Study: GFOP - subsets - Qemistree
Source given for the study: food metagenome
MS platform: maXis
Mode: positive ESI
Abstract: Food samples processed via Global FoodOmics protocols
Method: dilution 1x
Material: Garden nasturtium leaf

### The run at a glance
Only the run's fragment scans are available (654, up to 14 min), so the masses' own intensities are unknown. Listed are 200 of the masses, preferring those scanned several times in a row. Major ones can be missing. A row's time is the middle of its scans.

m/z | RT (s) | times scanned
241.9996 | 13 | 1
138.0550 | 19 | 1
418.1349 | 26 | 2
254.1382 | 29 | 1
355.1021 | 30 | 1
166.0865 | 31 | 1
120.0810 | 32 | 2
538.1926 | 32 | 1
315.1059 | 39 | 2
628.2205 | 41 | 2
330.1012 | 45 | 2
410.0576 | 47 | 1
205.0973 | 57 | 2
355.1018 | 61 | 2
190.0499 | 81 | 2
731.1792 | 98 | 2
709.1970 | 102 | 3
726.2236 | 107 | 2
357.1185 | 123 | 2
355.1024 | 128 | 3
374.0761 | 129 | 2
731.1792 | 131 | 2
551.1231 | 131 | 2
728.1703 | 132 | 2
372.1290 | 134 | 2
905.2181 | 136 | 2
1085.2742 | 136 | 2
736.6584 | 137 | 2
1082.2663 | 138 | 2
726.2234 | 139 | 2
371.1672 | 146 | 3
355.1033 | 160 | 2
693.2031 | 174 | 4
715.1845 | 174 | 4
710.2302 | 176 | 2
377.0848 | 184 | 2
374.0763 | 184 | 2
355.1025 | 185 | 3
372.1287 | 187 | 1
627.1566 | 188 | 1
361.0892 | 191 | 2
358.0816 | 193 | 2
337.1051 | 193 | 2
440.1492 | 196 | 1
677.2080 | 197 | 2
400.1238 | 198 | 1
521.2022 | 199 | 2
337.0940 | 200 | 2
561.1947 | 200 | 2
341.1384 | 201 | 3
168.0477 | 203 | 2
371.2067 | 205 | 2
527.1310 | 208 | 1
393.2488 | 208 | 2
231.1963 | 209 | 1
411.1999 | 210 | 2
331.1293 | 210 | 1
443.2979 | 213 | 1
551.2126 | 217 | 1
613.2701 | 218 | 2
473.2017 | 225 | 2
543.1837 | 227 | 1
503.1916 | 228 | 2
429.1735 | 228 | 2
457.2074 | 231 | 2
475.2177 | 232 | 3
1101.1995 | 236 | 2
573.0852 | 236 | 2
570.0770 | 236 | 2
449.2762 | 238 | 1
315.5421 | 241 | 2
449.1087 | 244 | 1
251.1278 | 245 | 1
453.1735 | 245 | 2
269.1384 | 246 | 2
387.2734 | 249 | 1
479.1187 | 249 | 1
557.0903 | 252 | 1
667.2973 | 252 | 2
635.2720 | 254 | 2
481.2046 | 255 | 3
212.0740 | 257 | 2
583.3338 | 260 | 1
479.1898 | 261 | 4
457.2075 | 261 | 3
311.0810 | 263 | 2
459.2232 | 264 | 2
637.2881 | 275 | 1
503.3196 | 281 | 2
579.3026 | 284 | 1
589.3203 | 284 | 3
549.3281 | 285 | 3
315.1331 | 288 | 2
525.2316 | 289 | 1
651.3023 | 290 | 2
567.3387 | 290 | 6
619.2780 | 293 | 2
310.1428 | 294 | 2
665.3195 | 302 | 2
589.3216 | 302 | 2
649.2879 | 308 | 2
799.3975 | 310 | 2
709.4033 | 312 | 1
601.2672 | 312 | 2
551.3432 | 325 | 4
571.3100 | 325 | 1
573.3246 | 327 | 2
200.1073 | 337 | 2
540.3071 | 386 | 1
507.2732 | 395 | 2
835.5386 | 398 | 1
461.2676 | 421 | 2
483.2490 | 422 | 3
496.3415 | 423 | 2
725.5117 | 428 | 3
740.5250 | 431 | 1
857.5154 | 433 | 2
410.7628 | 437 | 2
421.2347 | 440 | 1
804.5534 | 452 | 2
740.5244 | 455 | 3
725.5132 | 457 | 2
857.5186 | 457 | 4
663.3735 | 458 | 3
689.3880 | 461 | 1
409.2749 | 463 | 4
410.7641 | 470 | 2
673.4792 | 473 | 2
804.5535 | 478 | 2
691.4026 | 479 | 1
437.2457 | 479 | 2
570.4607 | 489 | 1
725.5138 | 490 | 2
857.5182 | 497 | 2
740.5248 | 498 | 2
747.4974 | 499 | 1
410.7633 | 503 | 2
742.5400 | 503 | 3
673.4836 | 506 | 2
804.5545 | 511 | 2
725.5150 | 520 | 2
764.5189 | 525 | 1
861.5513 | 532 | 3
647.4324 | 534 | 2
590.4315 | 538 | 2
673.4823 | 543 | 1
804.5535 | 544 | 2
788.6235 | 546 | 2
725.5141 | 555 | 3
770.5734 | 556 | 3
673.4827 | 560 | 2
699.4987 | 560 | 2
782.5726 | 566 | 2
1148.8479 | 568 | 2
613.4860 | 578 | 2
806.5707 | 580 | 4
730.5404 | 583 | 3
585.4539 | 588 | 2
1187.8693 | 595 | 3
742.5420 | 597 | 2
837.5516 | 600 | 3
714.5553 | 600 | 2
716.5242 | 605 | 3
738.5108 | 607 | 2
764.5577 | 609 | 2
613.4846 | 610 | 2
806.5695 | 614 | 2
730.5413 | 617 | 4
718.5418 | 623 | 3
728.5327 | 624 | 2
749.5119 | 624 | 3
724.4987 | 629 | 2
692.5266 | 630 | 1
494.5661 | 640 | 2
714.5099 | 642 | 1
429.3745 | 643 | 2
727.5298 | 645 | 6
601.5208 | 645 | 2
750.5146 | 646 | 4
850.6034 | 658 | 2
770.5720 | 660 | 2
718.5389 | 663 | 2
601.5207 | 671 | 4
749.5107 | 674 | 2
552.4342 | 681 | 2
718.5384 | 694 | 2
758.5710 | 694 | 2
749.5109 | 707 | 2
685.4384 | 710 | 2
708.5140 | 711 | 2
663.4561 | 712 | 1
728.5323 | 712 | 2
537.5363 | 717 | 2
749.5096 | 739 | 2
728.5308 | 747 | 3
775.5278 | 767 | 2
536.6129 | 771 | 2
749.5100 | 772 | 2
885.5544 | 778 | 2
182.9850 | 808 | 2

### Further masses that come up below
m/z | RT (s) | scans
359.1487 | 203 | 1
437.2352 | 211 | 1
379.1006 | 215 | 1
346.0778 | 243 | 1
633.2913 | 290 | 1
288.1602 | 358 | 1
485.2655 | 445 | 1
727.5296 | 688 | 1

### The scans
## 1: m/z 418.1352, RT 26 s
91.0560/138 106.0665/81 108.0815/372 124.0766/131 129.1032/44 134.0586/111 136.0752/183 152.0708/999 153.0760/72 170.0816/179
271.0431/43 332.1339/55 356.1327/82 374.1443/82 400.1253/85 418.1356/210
[M+H]+ of C17H23NO11; probably Cc1ncc(COC2OC(COC(=O)CC(=O)O)C(O)C(O)C2O)c(CO)c1O or a near isomer. Confidence 0.73. Class: Pyridines and derivatives.
Fragment ions: 108.0815 C7H10N+ | 124.0766 C7H10NO+ | 136.0752 C8H10NO+ | 152.0708 C8H10NO2+ | 170.0816 C8H12NO3+ | 332.1339 C14H22NO8+ (C3H2O3 lost) | 374.1443 C16H24NO9+ (CO2 lost) | 400.1253 C17H22NO10+ (H2O lost) | 418.1356 C17H24NO11+ (precursor)

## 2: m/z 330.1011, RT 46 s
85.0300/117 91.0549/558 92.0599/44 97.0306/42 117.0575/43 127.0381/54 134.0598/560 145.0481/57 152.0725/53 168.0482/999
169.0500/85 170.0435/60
Tentatively Desulfobenzylglucosinolate, OCC1OC(SC(Cc2ccccc2)=NO)C(O)C(O)C1O (C14H19NO6S, [M+H]+). Confidence 0.54. Class: Organooxygen compounds.
Fragment ions: 91.0549 C7H7+ | 127.0381 C6H7O3+ | 134.0598 C8H8NO+ (C6H12O5S lost) | 168.0482 C8H10NOS+ (C6H10O5 lost)
Structure candidates for C14H19NO6S [M+H]+, most likely first: 0.54 Desulfobenzylglucosinolate, OCC1OC(SC(Cc2ccccc2)=NO)C(O)C(O)C1O | 0.46 none of these

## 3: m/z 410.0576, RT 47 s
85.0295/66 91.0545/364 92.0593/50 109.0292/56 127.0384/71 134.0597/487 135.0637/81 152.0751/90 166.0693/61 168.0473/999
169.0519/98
C14H19NO9S2, seen as [M+H]+. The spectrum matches Benzyl glucosinolate, O=S(=O)(O)ON=C(Cc1ccccc1)SC1OC(CO)C(O)C(O)C1O (MSI level 2). (Organic oxygen compounds > Organooxygen compounds).
Fragment ions: 85.0295 C4H5O2+ | 91.0545 C7H7+ benzyl/tropylium | 127.0384 C6H7O3+ | 134.0597 C8H8NO+ | 168.0473 C8H10NOS+

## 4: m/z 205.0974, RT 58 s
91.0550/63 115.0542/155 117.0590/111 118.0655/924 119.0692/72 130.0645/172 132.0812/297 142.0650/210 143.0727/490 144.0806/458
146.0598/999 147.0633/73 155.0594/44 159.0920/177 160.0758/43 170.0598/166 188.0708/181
Tryptophan, C11H12N2O2, [M+H]+, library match (level 2). SMILES NC(Cc1c[nH]c2ccccc12)C(=O)O. Belongs to Organoheterocyclic compounds > Indoles and derivatives.
Fragment ions: 91.0550 C7H7+ (C4H6N2O2 lost) | 115.0542 C9H7+ (C2H6N2O2 lost) | 118.0655 C8H8N+ (C3H5NO2 lost) | 130.0645 C9H8N+ indolylmethyl (quinolinium) | 132.0812 C9H10N+ (C2H3NO2 lost) | 142.0650 C10H8N+ (CH5NO2 lost) | 143.0727 C10H9N+• | 144.0806 C10H10N+ (CH3NO2 lost) | 146.0598 C9H8NO+ (C2H5NO lost) | 159.0920 C10H11N2+ tryptophan immonium | 170.0598 C11H8NO+ (H2O + NH3 lost) | 188.0708 C11H10NO2+ (NH3 lost)

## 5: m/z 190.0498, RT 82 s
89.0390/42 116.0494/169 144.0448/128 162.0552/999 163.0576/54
C10H7NO3, seen as [M+H]+. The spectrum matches Kynurenic acid, [nH]1c(C(=O)O)cc(=O)c2ccccc12 (MSI level 2). Alternative with the same formula: 1-oxo-1,2-dihydroisoquinoline-3-carboxylic acid (O=C(O)c1cc2ccccc2c(=O)[nH]1). (Quinolines and derivatives).
Fragment ions: 89.0390 C7H5+ (C3H3NO3 lost) | 116.0494 C8H6N+ (C2H2O3 lost) | 144.0448 C9H6NO+ (CH2O2 lost) | 162.0552 C9H8NO2+ (CO lost)

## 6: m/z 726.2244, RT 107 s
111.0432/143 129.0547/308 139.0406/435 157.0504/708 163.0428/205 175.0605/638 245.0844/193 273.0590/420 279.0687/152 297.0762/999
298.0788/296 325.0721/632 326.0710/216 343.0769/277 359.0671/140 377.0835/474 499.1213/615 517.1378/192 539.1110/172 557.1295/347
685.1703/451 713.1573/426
Tentatively Chlorogenic Acid, O=C(C=Cc1ccc(O)c(O)c1)OC1CC(O)(C(=O)O)CC(O)C1O (C16H18O9, [2M+NH4]+). Another ion of the same compound would help confirm this. Confidence 0.56.
Fragment ions: 111.0432 C6H7O2+ | 129.0547 C6H9O3+ | 157.0504 C7H9O4+ | 175.0605 C7H11O5+ | 245.0844 C17H11NO+• | 297.0762 C17H13O5+ | 325.0721 C18H13O6+ | 326.0710 C10H16NO11+ | 539.1110 C19H25NO17+•

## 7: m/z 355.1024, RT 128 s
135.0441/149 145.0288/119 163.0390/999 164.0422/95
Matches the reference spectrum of Chlorogenic Acid. Formula C16H18O9, ion [M+H]+, structure O=C(C=Cc1ccc(O)c(O)c1)OC1CC(O)(C(=O)O)CC(O)C1O. The spectrum does not separate it from Cryptochlorogenic acid (O=C(C=Cc1ccc(O)c(O)c1)OC1C(O)CC(O)(C(=O)O)CC1O). Belongs to Organooxygen compounds.
Fragment ions: 135.0441 C8H7O2+ | 145.0288 C9H5O2+ | 163.0390 C9H7O3+ (C7H12O6 lost)

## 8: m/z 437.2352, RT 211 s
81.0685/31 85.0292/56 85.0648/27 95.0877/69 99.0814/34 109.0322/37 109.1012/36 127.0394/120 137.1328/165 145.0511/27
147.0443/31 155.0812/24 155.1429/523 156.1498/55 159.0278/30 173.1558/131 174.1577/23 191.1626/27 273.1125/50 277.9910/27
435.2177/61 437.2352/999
Tentatively Nonaethylene glycol, OCCOCCOCCOCCOCCOCCOCCOCCOCCO (C18H38O10, [M+Na]+). Another ion of the same compound would help confirm this. Confidence 0.53.
Fragment ions: 85.0292 C4H5O2+ | 85.0648 C5H9O+ | 99.0814 C6H11O+ | 109.1012 C8H13+ | 127.0394 C6H7O3+ | 137.1328 C10H17+ | 147.0443 C9H7O2+ | 155.1429 C10H19O+ | 437.2352 C18H38NaO10+ (precursor)

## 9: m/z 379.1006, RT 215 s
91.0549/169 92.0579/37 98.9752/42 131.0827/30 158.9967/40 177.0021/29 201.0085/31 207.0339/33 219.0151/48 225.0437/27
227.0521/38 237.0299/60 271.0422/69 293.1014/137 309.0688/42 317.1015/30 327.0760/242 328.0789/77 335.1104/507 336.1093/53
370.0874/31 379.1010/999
Tentatively O=C(O)CC(=O)OCC1OC(OCc2ccccc2)C(O)C(O)C1O or a related isomer (C16H20O9, [M+Na]+). Confidence 0.68.
Fragment ions: 91.0549 C7H7+ | 227.0521 C8H12NaO6+ (C8H8O3 lost) | 271.0422 C9H12NaO8+ (C7H8O lost) | 293.1014 C15H17O6+ (CH3NaO3 lost) | 335.1104 C15H20NaO7+ (CO2 lost) | 379.1010 C16H20NaO9+ (precursor)

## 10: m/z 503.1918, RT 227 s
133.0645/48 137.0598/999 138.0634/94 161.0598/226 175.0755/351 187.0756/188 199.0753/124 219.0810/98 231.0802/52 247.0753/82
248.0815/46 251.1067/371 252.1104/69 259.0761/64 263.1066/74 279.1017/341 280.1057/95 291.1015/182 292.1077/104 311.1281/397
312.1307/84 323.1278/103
Level 2: Dehydrodiconiferyl alcohol 4-O-beta-D-glucopyranoside | C26H32O11 | [M+H-H2O]+ | COc1cc(C2Oc3c(OC)cc(C=CCO)cc3C2CO)ccc1OC1OC(CO)C(O)C(O)C1O Stereochemistry is not determined. (Phenylpropanoids and polyketides > 2-arylbenzofuran flavonoids).
Fragment ions: 133.0645 C9H9O+ | 137.0598 C8H9O2+ | 161.0598 C10H9O2+ | 175.0755 C11H11O2+ | 187.0756 C12H11O2+ | 199.0753 C13H11O2+ | 219.0810 C16H11O+ | 231.0802 C17H11O+ | 247.0753 C17H11O2+ | 251.1067 C17H15O2+ | 259.0761 C18H11O2+ | 263.1066 C18H15O2+ | 279.1017 C18H15O3+ | 291.1015 C19H15O3+ | 311.1281 C19H19O4+ (C7H12O6 lost) | 323.1278 C20H19O4+ (C6H12O6 lost)

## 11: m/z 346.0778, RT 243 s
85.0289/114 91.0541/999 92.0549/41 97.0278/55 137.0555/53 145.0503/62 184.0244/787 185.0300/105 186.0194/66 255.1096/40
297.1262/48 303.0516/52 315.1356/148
[M+H]+ of C14H19NO5S2, probably OCC1OC(SC(=S)NCc2ccccc2)C(O)C(O)C1O. Confidence 0.73. Class: Organooxygen compounds.
Fragment ions: 85.0289 C4H5O2+ | 91.0541 C7H7+ benzyl/tropylium | 97.0278 C5H5O2+ | 145.0503 C6H9O4+
Structure candidates for C14H19NO5S2 [M+H]+, most likely first: 0.73 OCC1OC(SC(=S)NCc2ccccc2)C(O)C(O)C1O | 0.27 none of these

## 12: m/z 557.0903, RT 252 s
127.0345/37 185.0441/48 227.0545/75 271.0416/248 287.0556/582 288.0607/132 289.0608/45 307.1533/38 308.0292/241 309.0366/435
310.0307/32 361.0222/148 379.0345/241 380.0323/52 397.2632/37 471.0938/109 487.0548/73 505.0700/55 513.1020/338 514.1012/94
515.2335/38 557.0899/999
Tentatively UNII-Y21Y84KXUM, O=C(O)CC(=O)OCC1OC(Oc2c(-c3ccc(O)cc3)oc3cc(O)cc(O)c3c2=O)C(O)C(O)C1O or a related isomer (C24H22O14, [M+Na]+). Confidence 0.50. Class: Flavonoids.
Fragment ions: 185.0441 C8H9O5+ | 227.0545 C10H11O6+ | 271.0416 C9H12NaO8+ | 287.0556 C15H11O6+ | 308.0292 C15H9NaO6+• | 309.0366 C15H10NaO6+ | 471.0938 C23H19O11+ (CH3NaO3 lost) | 513.1020 C23H22NaO12+ (CO2 lost) | 557.0899 C24H22NaO14+ (precursor)
Structure candidates for C24H22O14 [M+Na]+, most likely first: 0.15 UNII-Y21Y84KXUM, O=C(O)CC(=O)OCC1OC(Oc2c(-c3ccc(O)cc3)oc3cc(O)cc(O)c3c2=O)C(O)C(O)C1O | 0.05 Luteolin 7-O-(6''-malonylglucoside), O=C(O)CC(=O)OCC1OC(Oc2cc(O)c3c(=O)cc(-c4ccc(O)c(O)c4)oc3c2)C(O)C(O)C1O | 0.04 O=C(O)CC(=O)OC1C(CO)OC(Oc2c(-c3ccc(O)cc3)oc3cc(O)cc(O)c3c2=O)C(O)C1O | 0.03 O=C(O)CC(=O)OCC1OC(Oc2cc3c(O)cc(=O)cc-3oc2-c2ccc(O)c(O)c2)C(O)C(O)C1O | 0.73 none of these

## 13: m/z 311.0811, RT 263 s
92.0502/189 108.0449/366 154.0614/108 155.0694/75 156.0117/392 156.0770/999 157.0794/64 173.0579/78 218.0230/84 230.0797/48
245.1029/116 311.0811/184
[M+H]+ of C12H14N4O4S, probably Sulfadimethoxine, COc1cc(NS(=O)(=O)c2ccc(N)cc2)nc(OC)n1. Confidence 0.79. Class: Benzene and substituted derivatives.
Fragment ions: 92.0502 C6H6N+ | 108.0449 C6H6NO+ | 154.0614 C6H8N3O2+ (C6H7NO2S lost) | 156.0117 C6H6NO2S+ (C6H9N3O2 lost) | 156.0770 C6H10N3O2+ (C6H5NO2S lost) | 218.0230 C6H8N3O4S+ (C6H7N lost) | 245.1029 C12H13N4O2+ (H2O2S lost) | 311.0811 C12H15N4O4S+ (precursor)
Structure candidates for C12H14N4O4S [M+H]+, most likely first: 0.79 Sulfadimethoxine, COc1cc(NS(=O)(=O)c2ccc(N)cc2)nc(OC)n1 | 0.09 sulphamoprine, COc1cc(OC)nc(NS(=O)(=O)c2ccc(N)cc2)n1 | 0.05 Sulfadoxine, COc1ncnc(NS(=O)(=O)c2ccc(N)cc2)c1OC | 0.07 none of these

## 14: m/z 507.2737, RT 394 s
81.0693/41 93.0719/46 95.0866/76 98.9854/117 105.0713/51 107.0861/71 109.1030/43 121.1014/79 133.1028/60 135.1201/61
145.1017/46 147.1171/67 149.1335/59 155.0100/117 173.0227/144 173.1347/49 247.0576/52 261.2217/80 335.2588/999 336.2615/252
Probably LPG 18:3, C24H43O9P, as [M+H]+. Confidence 0.75.
Fragment ions: 81.0693 C6H9+ | 107.0861 C8H11+ | 121.1014 C9H13+ | 145.1017 C11H13+ | 147.1171 C11H15+ | 149.1335 C11H17+ | 155.0100 C3H8O5P+ | 247.0576 C6H16O8P+ | 261.2217 C18H29O+ | 335.2588 C21H35O3+ (C3H9O6P lost)

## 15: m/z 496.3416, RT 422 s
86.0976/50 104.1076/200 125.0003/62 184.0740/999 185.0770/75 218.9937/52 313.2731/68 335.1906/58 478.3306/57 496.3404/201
Lipid: LPC 16:0 (C24H50NO7P, [M+H]+).
Fragment ions: 104.1076 C5H14NO+ | 125.0003 C2H6O4P+ | 184.0740 C5H15NO4P+ | 313.2731 C19H37O3+ (C5H14NO4P lost) | 478.3306 C24H49NO6P+ (H2O lost) | 496.3404 C24H51NO7P+ (precursor)

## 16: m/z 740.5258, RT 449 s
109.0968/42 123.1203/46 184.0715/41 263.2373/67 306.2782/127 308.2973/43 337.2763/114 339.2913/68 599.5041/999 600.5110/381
Level 3: PE 36:4 | C41H74NO8P | [M+H]+. Sum composition; the individual chains are not resolved.
Fragment ions: 263.2373 C18H31O+ | 306.2782 C20H36NO+ | 337.2763 C24H35N+• | 599.5041 C39H67O4+ (C2H8NO4P lost) | 600.5110 C35H71NO4P+ (C6H4O4 lost)

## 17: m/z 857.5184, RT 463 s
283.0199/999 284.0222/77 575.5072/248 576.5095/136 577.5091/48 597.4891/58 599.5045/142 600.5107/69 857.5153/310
Lipid PI 34:2 (C43H79O13P, [M+Na]+); chains and positions are not fixed. Confidence 0.98.
Fragment ions: 283.0199 C6H13NaO9P+ | 597.4891 C39H65O4+ | 599.5045 C39H67O4+ | 857.5153 C43H79NaO13P+ (precursor)

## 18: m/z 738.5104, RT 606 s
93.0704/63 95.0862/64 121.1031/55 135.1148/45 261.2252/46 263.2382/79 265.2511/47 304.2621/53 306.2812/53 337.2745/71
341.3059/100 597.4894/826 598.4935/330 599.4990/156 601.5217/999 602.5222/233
[M+H]+ of PE 36:5, C41H72NO8P (rule-based lipid annotation). Sum composition; the individual chains are not resolved.
Fragment ions: 93.0704 C7H9+ | 95.0862 C7H11+ | 263.2382 C18H31O+ | 337.2745 C21H37O3+ | 341.3059 C21H41O3+ | 597.4894 C39H65O4+ (C2H8NO4P lost) | 601.5217 C39H69O4+ (C2H4NO4P lost)

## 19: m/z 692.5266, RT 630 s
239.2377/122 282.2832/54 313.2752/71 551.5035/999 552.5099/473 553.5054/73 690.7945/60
PE 32:0, C37H74NO8P, [M+H]+; phosphatidylethanolamine by its class-specific fragments. Only the total of carbons and double bonds is known.
Fragment ions: 239.2377 C16H31O+ | 313.2752 C19H37O3+ | 551.5035 C35H67O4+ (C2H8NO4P lost)

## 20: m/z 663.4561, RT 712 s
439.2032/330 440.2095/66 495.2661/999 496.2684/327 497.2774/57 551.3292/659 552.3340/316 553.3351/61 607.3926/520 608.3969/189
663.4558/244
[M+H]+ of Tris(2,4-di-tert-butylphenyl)phosphate (C42H63O4P); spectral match. c1(C(C)(C)C)cc(C(C)(C)C)ccc1OP(=O)(Oc1ccc(C(C)(C)C)cc1C(C)(C)C)Oc1ccc(C(C)(C)C)cc1C(C)(C)C A positional isomer or stereoisomer could give the same spectrum. Class: Organic phosphoric acids and derivatives.
Fragment ions: 439.2032 C26H32O4P+ | 495.2661 C30H40O4P+ (C12H24 lost) | 551.3292 C34H48O4P+ (C8H16 lost) | 607.3926 C38H56O4P+ (C4H8 lost) | 663.4558 C42H64O4P+ (precursor)

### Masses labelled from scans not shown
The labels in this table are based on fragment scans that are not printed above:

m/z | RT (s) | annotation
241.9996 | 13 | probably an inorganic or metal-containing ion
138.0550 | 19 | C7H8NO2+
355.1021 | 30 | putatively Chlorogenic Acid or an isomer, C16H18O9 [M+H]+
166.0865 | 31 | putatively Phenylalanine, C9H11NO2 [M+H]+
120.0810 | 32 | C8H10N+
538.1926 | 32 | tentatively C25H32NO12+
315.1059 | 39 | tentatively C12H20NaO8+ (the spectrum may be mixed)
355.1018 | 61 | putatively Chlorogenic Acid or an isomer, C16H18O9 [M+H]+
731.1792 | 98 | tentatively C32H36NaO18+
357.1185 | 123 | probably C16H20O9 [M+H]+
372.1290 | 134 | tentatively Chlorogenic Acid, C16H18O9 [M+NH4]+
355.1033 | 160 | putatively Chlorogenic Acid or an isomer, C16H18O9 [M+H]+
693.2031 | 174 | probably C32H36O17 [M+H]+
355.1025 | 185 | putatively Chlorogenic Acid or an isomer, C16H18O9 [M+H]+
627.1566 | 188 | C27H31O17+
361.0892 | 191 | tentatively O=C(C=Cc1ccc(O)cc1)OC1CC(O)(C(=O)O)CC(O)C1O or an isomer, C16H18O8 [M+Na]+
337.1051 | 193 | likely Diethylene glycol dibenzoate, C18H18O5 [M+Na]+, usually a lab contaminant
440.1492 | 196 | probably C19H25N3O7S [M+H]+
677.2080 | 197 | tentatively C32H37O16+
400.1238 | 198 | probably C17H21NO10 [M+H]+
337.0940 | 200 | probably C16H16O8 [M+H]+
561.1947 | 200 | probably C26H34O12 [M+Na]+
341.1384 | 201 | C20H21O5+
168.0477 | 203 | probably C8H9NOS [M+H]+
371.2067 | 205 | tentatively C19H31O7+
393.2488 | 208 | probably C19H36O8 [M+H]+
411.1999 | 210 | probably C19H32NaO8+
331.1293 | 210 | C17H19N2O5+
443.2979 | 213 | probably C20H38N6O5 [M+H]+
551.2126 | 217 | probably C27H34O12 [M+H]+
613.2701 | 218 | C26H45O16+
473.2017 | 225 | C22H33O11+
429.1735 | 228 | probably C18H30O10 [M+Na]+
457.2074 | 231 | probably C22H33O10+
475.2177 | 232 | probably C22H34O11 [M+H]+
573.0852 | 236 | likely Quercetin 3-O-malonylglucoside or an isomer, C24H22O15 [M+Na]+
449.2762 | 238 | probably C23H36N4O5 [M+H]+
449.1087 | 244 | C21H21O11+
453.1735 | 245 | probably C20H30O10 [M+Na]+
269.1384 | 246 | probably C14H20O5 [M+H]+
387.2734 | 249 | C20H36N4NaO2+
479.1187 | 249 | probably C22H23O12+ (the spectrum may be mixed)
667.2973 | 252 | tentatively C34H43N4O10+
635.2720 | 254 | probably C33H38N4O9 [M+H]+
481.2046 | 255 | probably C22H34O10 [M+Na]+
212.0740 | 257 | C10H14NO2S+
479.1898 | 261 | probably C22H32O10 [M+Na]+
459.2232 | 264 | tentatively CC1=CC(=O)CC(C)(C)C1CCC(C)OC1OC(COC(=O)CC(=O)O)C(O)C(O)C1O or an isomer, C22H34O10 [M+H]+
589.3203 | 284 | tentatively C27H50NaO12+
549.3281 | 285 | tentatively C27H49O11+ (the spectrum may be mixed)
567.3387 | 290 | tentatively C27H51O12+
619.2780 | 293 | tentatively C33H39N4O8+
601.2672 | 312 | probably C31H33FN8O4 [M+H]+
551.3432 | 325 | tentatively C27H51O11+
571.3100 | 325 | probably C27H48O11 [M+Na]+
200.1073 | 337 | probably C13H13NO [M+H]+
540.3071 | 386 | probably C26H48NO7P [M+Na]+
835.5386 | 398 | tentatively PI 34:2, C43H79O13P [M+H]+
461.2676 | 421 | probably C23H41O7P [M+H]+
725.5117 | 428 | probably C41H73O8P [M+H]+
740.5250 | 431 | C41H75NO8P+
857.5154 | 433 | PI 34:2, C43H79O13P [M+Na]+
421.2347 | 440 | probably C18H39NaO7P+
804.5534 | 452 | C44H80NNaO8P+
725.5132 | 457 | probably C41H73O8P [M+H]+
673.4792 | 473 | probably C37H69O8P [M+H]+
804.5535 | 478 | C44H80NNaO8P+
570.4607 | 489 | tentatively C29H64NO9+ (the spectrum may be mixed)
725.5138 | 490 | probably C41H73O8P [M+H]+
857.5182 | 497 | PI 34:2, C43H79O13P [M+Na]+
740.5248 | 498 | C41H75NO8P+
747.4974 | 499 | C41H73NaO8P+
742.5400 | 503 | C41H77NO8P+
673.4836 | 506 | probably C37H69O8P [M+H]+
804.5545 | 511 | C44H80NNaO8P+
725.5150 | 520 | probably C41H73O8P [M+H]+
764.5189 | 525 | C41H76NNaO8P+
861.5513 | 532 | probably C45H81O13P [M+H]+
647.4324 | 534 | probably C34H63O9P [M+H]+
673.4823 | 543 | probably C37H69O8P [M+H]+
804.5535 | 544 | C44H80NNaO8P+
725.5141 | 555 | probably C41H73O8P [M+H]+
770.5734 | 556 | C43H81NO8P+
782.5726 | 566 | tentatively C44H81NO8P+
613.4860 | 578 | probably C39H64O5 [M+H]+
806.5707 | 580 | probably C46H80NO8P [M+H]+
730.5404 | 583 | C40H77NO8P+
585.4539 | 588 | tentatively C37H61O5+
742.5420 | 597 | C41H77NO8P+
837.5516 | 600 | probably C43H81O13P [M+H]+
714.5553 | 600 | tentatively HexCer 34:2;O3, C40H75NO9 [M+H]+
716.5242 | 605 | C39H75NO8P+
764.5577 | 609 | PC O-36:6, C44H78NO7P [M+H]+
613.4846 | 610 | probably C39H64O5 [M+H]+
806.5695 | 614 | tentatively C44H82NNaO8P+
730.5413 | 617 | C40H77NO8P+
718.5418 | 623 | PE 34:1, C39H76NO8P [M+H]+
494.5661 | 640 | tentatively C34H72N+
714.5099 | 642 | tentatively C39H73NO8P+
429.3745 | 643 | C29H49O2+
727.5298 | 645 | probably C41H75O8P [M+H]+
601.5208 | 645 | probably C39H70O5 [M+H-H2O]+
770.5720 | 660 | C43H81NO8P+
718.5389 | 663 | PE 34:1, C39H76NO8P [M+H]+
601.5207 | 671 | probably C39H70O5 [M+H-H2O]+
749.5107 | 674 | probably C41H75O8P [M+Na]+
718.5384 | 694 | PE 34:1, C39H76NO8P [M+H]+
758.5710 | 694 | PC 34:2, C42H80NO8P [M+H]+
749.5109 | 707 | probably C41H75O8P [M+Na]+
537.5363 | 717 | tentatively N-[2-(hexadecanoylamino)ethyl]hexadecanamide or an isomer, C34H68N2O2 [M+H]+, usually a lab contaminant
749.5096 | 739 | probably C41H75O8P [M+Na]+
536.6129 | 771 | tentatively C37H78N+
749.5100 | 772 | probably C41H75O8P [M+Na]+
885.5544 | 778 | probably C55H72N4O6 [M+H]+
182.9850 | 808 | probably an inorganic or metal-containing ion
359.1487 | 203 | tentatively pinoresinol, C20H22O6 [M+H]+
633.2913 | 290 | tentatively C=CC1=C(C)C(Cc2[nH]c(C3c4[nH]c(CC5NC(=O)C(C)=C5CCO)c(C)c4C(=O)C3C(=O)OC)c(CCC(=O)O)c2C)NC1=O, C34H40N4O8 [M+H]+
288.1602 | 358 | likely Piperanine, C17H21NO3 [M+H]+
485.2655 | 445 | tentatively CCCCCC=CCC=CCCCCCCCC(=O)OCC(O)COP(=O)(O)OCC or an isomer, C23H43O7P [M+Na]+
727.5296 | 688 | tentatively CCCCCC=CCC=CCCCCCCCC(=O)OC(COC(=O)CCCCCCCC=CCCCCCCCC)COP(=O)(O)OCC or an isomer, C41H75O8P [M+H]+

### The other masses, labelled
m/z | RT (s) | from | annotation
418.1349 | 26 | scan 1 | likely Cc1ncc(COC2OC(COC(=O)CC(=O)O)C(O)C(O)C2O)c(CO)c1O or an isomer, C17H23NO11 [M+H]+
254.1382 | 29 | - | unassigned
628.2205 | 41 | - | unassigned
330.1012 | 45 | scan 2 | tentatively Desulfobenzylglucosinolate, C14H19NO6S [M+H]+
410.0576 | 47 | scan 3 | putatively Benzyl glucosinolate, C14H19NO9S2 [M+H]+
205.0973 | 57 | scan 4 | putatively Tryptophan, C11H12N2O2 [M+H]+
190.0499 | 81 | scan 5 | putatively Kynurenic acid or an isomer, C10H7NO3 [M+H]+
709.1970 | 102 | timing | probably [2M+H]+ of the molecule that gives 726.2236 (tentatively Chlorogenic Acid)
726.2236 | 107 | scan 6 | tentatively Chlorogenic Acid, C16H18O9 [2M+NH4]+
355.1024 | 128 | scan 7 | putatively Chlorogenic Acid or an isomer, C16H18O9 [M+H]+
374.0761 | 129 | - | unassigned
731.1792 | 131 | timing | probably [2M+Na]+ of the molecule that gives 355.1024 (putatively Chlorogenic Acid or an isomer)
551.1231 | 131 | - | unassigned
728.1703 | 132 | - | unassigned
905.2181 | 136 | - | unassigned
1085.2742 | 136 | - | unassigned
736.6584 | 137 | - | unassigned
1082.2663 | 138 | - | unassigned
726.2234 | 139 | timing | probably [2M+NH4]+ of the molecule that gives 372.1290 (tentatively Chlorogenic Acid)
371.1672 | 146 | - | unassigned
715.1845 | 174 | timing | probably [M+Na]+ of the molecule that gives 693.2031 (C32H36O17)
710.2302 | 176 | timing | probably [M+NH4]+ of the molecule that gives 693.2031 (C32H36O17)
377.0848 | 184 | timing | probably [M+Na]+ of the molecule that gives 355.1025 (putatively Chlorogenic Acid or an isomer)
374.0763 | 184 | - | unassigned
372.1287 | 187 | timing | probably [M+NH4]+ of the molecule that gives 355.1025 (putatively Chlorogenic Acid or an isomer)
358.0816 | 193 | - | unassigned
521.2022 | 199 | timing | probably [M+H-H2O]+ of the molecule that gives 561.1947 (C26H34O12)
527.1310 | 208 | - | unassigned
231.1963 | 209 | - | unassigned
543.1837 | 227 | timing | probably [M+Na]+ of the molecule that gives 503.1916 (C26H32O11)
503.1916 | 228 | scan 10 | putatively Dehydrodiconiferyl alcohol 4-O-beta-D-glucopyranoside or an isomer, C26H32O11 [M+H-H2O]+
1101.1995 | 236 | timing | probably [2M+H]+ of the molecule that gives 573.0852 (likely Quercetin 3-O-malonylglucoside or an isomer)
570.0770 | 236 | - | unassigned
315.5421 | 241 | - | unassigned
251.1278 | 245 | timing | probably [M+H-H2O]+ of the molecule that gives 269.1384 (C14H20O5)
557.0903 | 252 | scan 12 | tentatively UNII-Y21Y84KXUM or an isomer, C24H22O14 [M+Na]+
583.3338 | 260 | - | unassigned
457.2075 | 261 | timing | probably [M+H]+ of the molecule that gives 479.1898 (C22H32O10)
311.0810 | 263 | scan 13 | likely Sulfadimethoxine, C12H14N4O4S [M+H]+, often an added standard
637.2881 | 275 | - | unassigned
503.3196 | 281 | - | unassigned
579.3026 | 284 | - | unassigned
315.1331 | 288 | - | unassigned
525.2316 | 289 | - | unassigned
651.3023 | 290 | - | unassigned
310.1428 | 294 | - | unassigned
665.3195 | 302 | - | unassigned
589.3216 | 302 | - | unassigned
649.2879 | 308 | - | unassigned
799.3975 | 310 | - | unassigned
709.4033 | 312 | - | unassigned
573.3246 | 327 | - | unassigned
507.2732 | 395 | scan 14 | likely LPG 18:3, C24H43O9P [M+H]+
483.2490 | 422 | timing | probably [M+Na]+ of the molecule that gives 461.2676 (C23H41O7P)
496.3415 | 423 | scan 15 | LPC 16:0, C24H50NO7P [M+H]+
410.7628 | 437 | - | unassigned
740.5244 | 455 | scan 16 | PE 36:4, C41H74NO8P [M+H]+
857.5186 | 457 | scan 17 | PI 34:2, C43H79O13P [M+Na]+
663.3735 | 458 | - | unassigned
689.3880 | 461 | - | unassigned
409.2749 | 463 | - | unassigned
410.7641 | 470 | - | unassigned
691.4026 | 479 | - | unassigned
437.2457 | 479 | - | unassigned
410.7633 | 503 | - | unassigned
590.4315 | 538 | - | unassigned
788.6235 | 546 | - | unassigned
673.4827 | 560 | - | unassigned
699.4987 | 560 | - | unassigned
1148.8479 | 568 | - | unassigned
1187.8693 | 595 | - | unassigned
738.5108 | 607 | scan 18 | PE 36:5, C41H72NO8P [M+H]+
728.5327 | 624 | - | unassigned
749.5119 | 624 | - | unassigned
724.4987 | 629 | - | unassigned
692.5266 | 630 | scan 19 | PE 32:0, C37H74NO8P [M+H]+
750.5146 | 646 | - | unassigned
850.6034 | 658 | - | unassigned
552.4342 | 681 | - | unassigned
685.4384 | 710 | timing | probably [M+Na]+ of the molecule that gives 663.4561 (putatively Tris(2,4-di-tert-butylphenyl)phosphate), usually a lab contaminant
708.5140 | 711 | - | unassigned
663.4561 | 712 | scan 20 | putatively Tris(2,4-di-tert-butylphenyl)phosphate, C42H63O4P [M+H]+, usually a lab contaminant
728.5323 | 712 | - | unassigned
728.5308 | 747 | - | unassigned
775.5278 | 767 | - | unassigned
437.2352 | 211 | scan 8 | tentatively Nonaethylene glycol, C18H38O10 [M+Na]+, usually a lab contaminant
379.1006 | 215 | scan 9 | tentatively O=C(O)CC(=O)OCC1OC(OCc2ccccc2)C(O)C(O)C1O or an isomer, C16H20O9 [M+Na]+
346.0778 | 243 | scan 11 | likely OCC1OC(SC(=S)NCc2ccccc2)C(O)C(O)C1O, C14H19NO5S2 [M+H]+

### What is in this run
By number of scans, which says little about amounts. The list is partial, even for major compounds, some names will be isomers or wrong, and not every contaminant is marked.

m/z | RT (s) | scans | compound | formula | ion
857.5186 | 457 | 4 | PI 34:2 | C43H79O13P | [M+Na]+
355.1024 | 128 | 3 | putatively Chlorogenic Acid or an isomer | C16H18O9 | [M+H]+
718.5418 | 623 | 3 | PE 34:1 | C39H76NO8P | [M+H]+
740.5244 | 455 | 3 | PE 36:4 | C41H74NO8P | [M+H]+
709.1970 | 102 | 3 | tentatively Chlorogenic Acid | C16H18O9 | probably [2M+H]+
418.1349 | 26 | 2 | likely Cc1ncc(COC2OC(COC(=O)CC(=O)O)C(O)C(O)C2O)c(CO)c1O or an isomer | C17H23NO11 | [M+H]+
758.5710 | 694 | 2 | PC 34:2 | C42H80NO8P | [M+H]+
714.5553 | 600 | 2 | tentatively HexCer 34:2;O3 | C40H75NO9 | [M+H]+
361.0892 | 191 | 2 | tentatively O=C(C=Cc1ccc(O)cc1)OC1CC(O)(C(=O)O)CC(O)C1O or an isomer | C16H18O8 | [M+Na]+
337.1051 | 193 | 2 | likely Diethylene glycol dibenzoate, usually a lab contaminant | C18H18O5 | [M+Na]+
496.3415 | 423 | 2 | LPC 16:0 | C24H50NO7P | [M+H]+
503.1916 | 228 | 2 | putatively Dehydrodiconiferyl alcohol 4-O-beta-D-glucopyranoside or an isomer | C26H32O11 | [M+H-H2O]+
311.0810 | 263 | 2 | likely Sulfadimethoxine, often an added standard | C12H14N4O4S | [M+H]+
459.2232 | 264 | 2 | tentatively CC1=CC(=O)CC(C)(C)C1CCC(C)OC1OC(COC(=O)CC(=O)O)C(O)C(O)C1O or an isomer | C22H34O10 | [M+H]+
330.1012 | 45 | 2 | tentatively Desulfobenzylglucosinolate | C14H19NO6S | [M+H]+
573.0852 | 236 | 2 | likely Quercetin 3-O-malonylglucoside or an isomer | C24H22O15 | [M+Na]+
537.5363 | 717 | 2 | tentatively N-[2-(hexadecanoylamino)ethyl]hexadecanamide or an isomer, usually a lab contaminant | C34H68N2O2 | [M+H]+
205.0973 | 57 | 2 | putatively Tryptophan | C11H12N2O2 | [M+H]+
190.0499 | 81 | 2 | putatively Kynurenic acid or an isomer | C10H7NO3 | [M+H]+
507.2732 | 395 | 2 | likely LPG 18:3 | C24H43O9P | [M+H]+
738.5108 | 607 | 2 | PE 36:5 | C41H72NO8P | [M+H]+
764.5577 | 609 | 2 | PC O-36:6 | C44H78NO7P | [M+H]+
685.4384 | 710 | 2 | putatively Tris(2,4-di-tert-butylphenyl)phosphate, usually a lab contaminant | C42H63O4P | probably [M+Na]+
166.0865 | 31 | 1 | putatively Phenylalanine | C9H11NO2 | [M+H]+
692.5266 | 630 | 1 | PE 32:0 | C37H74NO8P | [M+H]+
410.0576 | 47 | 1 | putatively Benzyl glucosinolate | C14H19NO9S2 | [M+H]+
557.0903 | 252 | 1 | tentatively UNII-Y21Y84KXUM or an isomer | C24H22O14 | [M+Na]+
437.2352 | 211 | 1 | tentatively Nonaethylene glycol, usually a lab contaminant | C18H38O10 | [M+Na]+
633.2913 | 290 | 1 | tentatively C=CC1=C(C)C(Cc2[nH]c(C3c4[nH]c(CC5NC(=O)C(C)=C5CCO)c(C)c4C(=O)C3C(=O)OC)c(CCC(=O)O)c2C)NC1=O | C34H40N4O8 | [M+H]+
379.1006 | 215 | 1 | tentatively O=C(O)CC(=O)OCC1OC(OCc2ccccc2)C(O)C(O)C1O or an isomer | C16H20O9 | [M+Na]+
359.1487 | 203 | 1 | tentatively pinoresinol | C20H22O6 | [M+H]+
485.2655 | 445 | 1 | tentatively CCCCCC=CCC=CCCCCCCCC(=O)OCC(O)COP(=O)(O)OCC or an isomer | C23H43O7P | [M+Na]+
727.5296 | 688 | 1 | tentatively CCCCCC=CCC=CCCCCCCCC(=O)OC(COC(=O)CCCCCCCC=CCCCCCCCC)COP(=O)(O)OCC or an isomer | C41H75O8P | [M+H]+
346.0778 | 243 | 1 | likely OCC1OC(SC(=S)NCc2ccccc2)C(O)C(O)C1O | C14H19NO5S2 | [M+H]+
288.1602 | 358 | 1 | likely Piperanine | C17H21NO3 | [M+H]+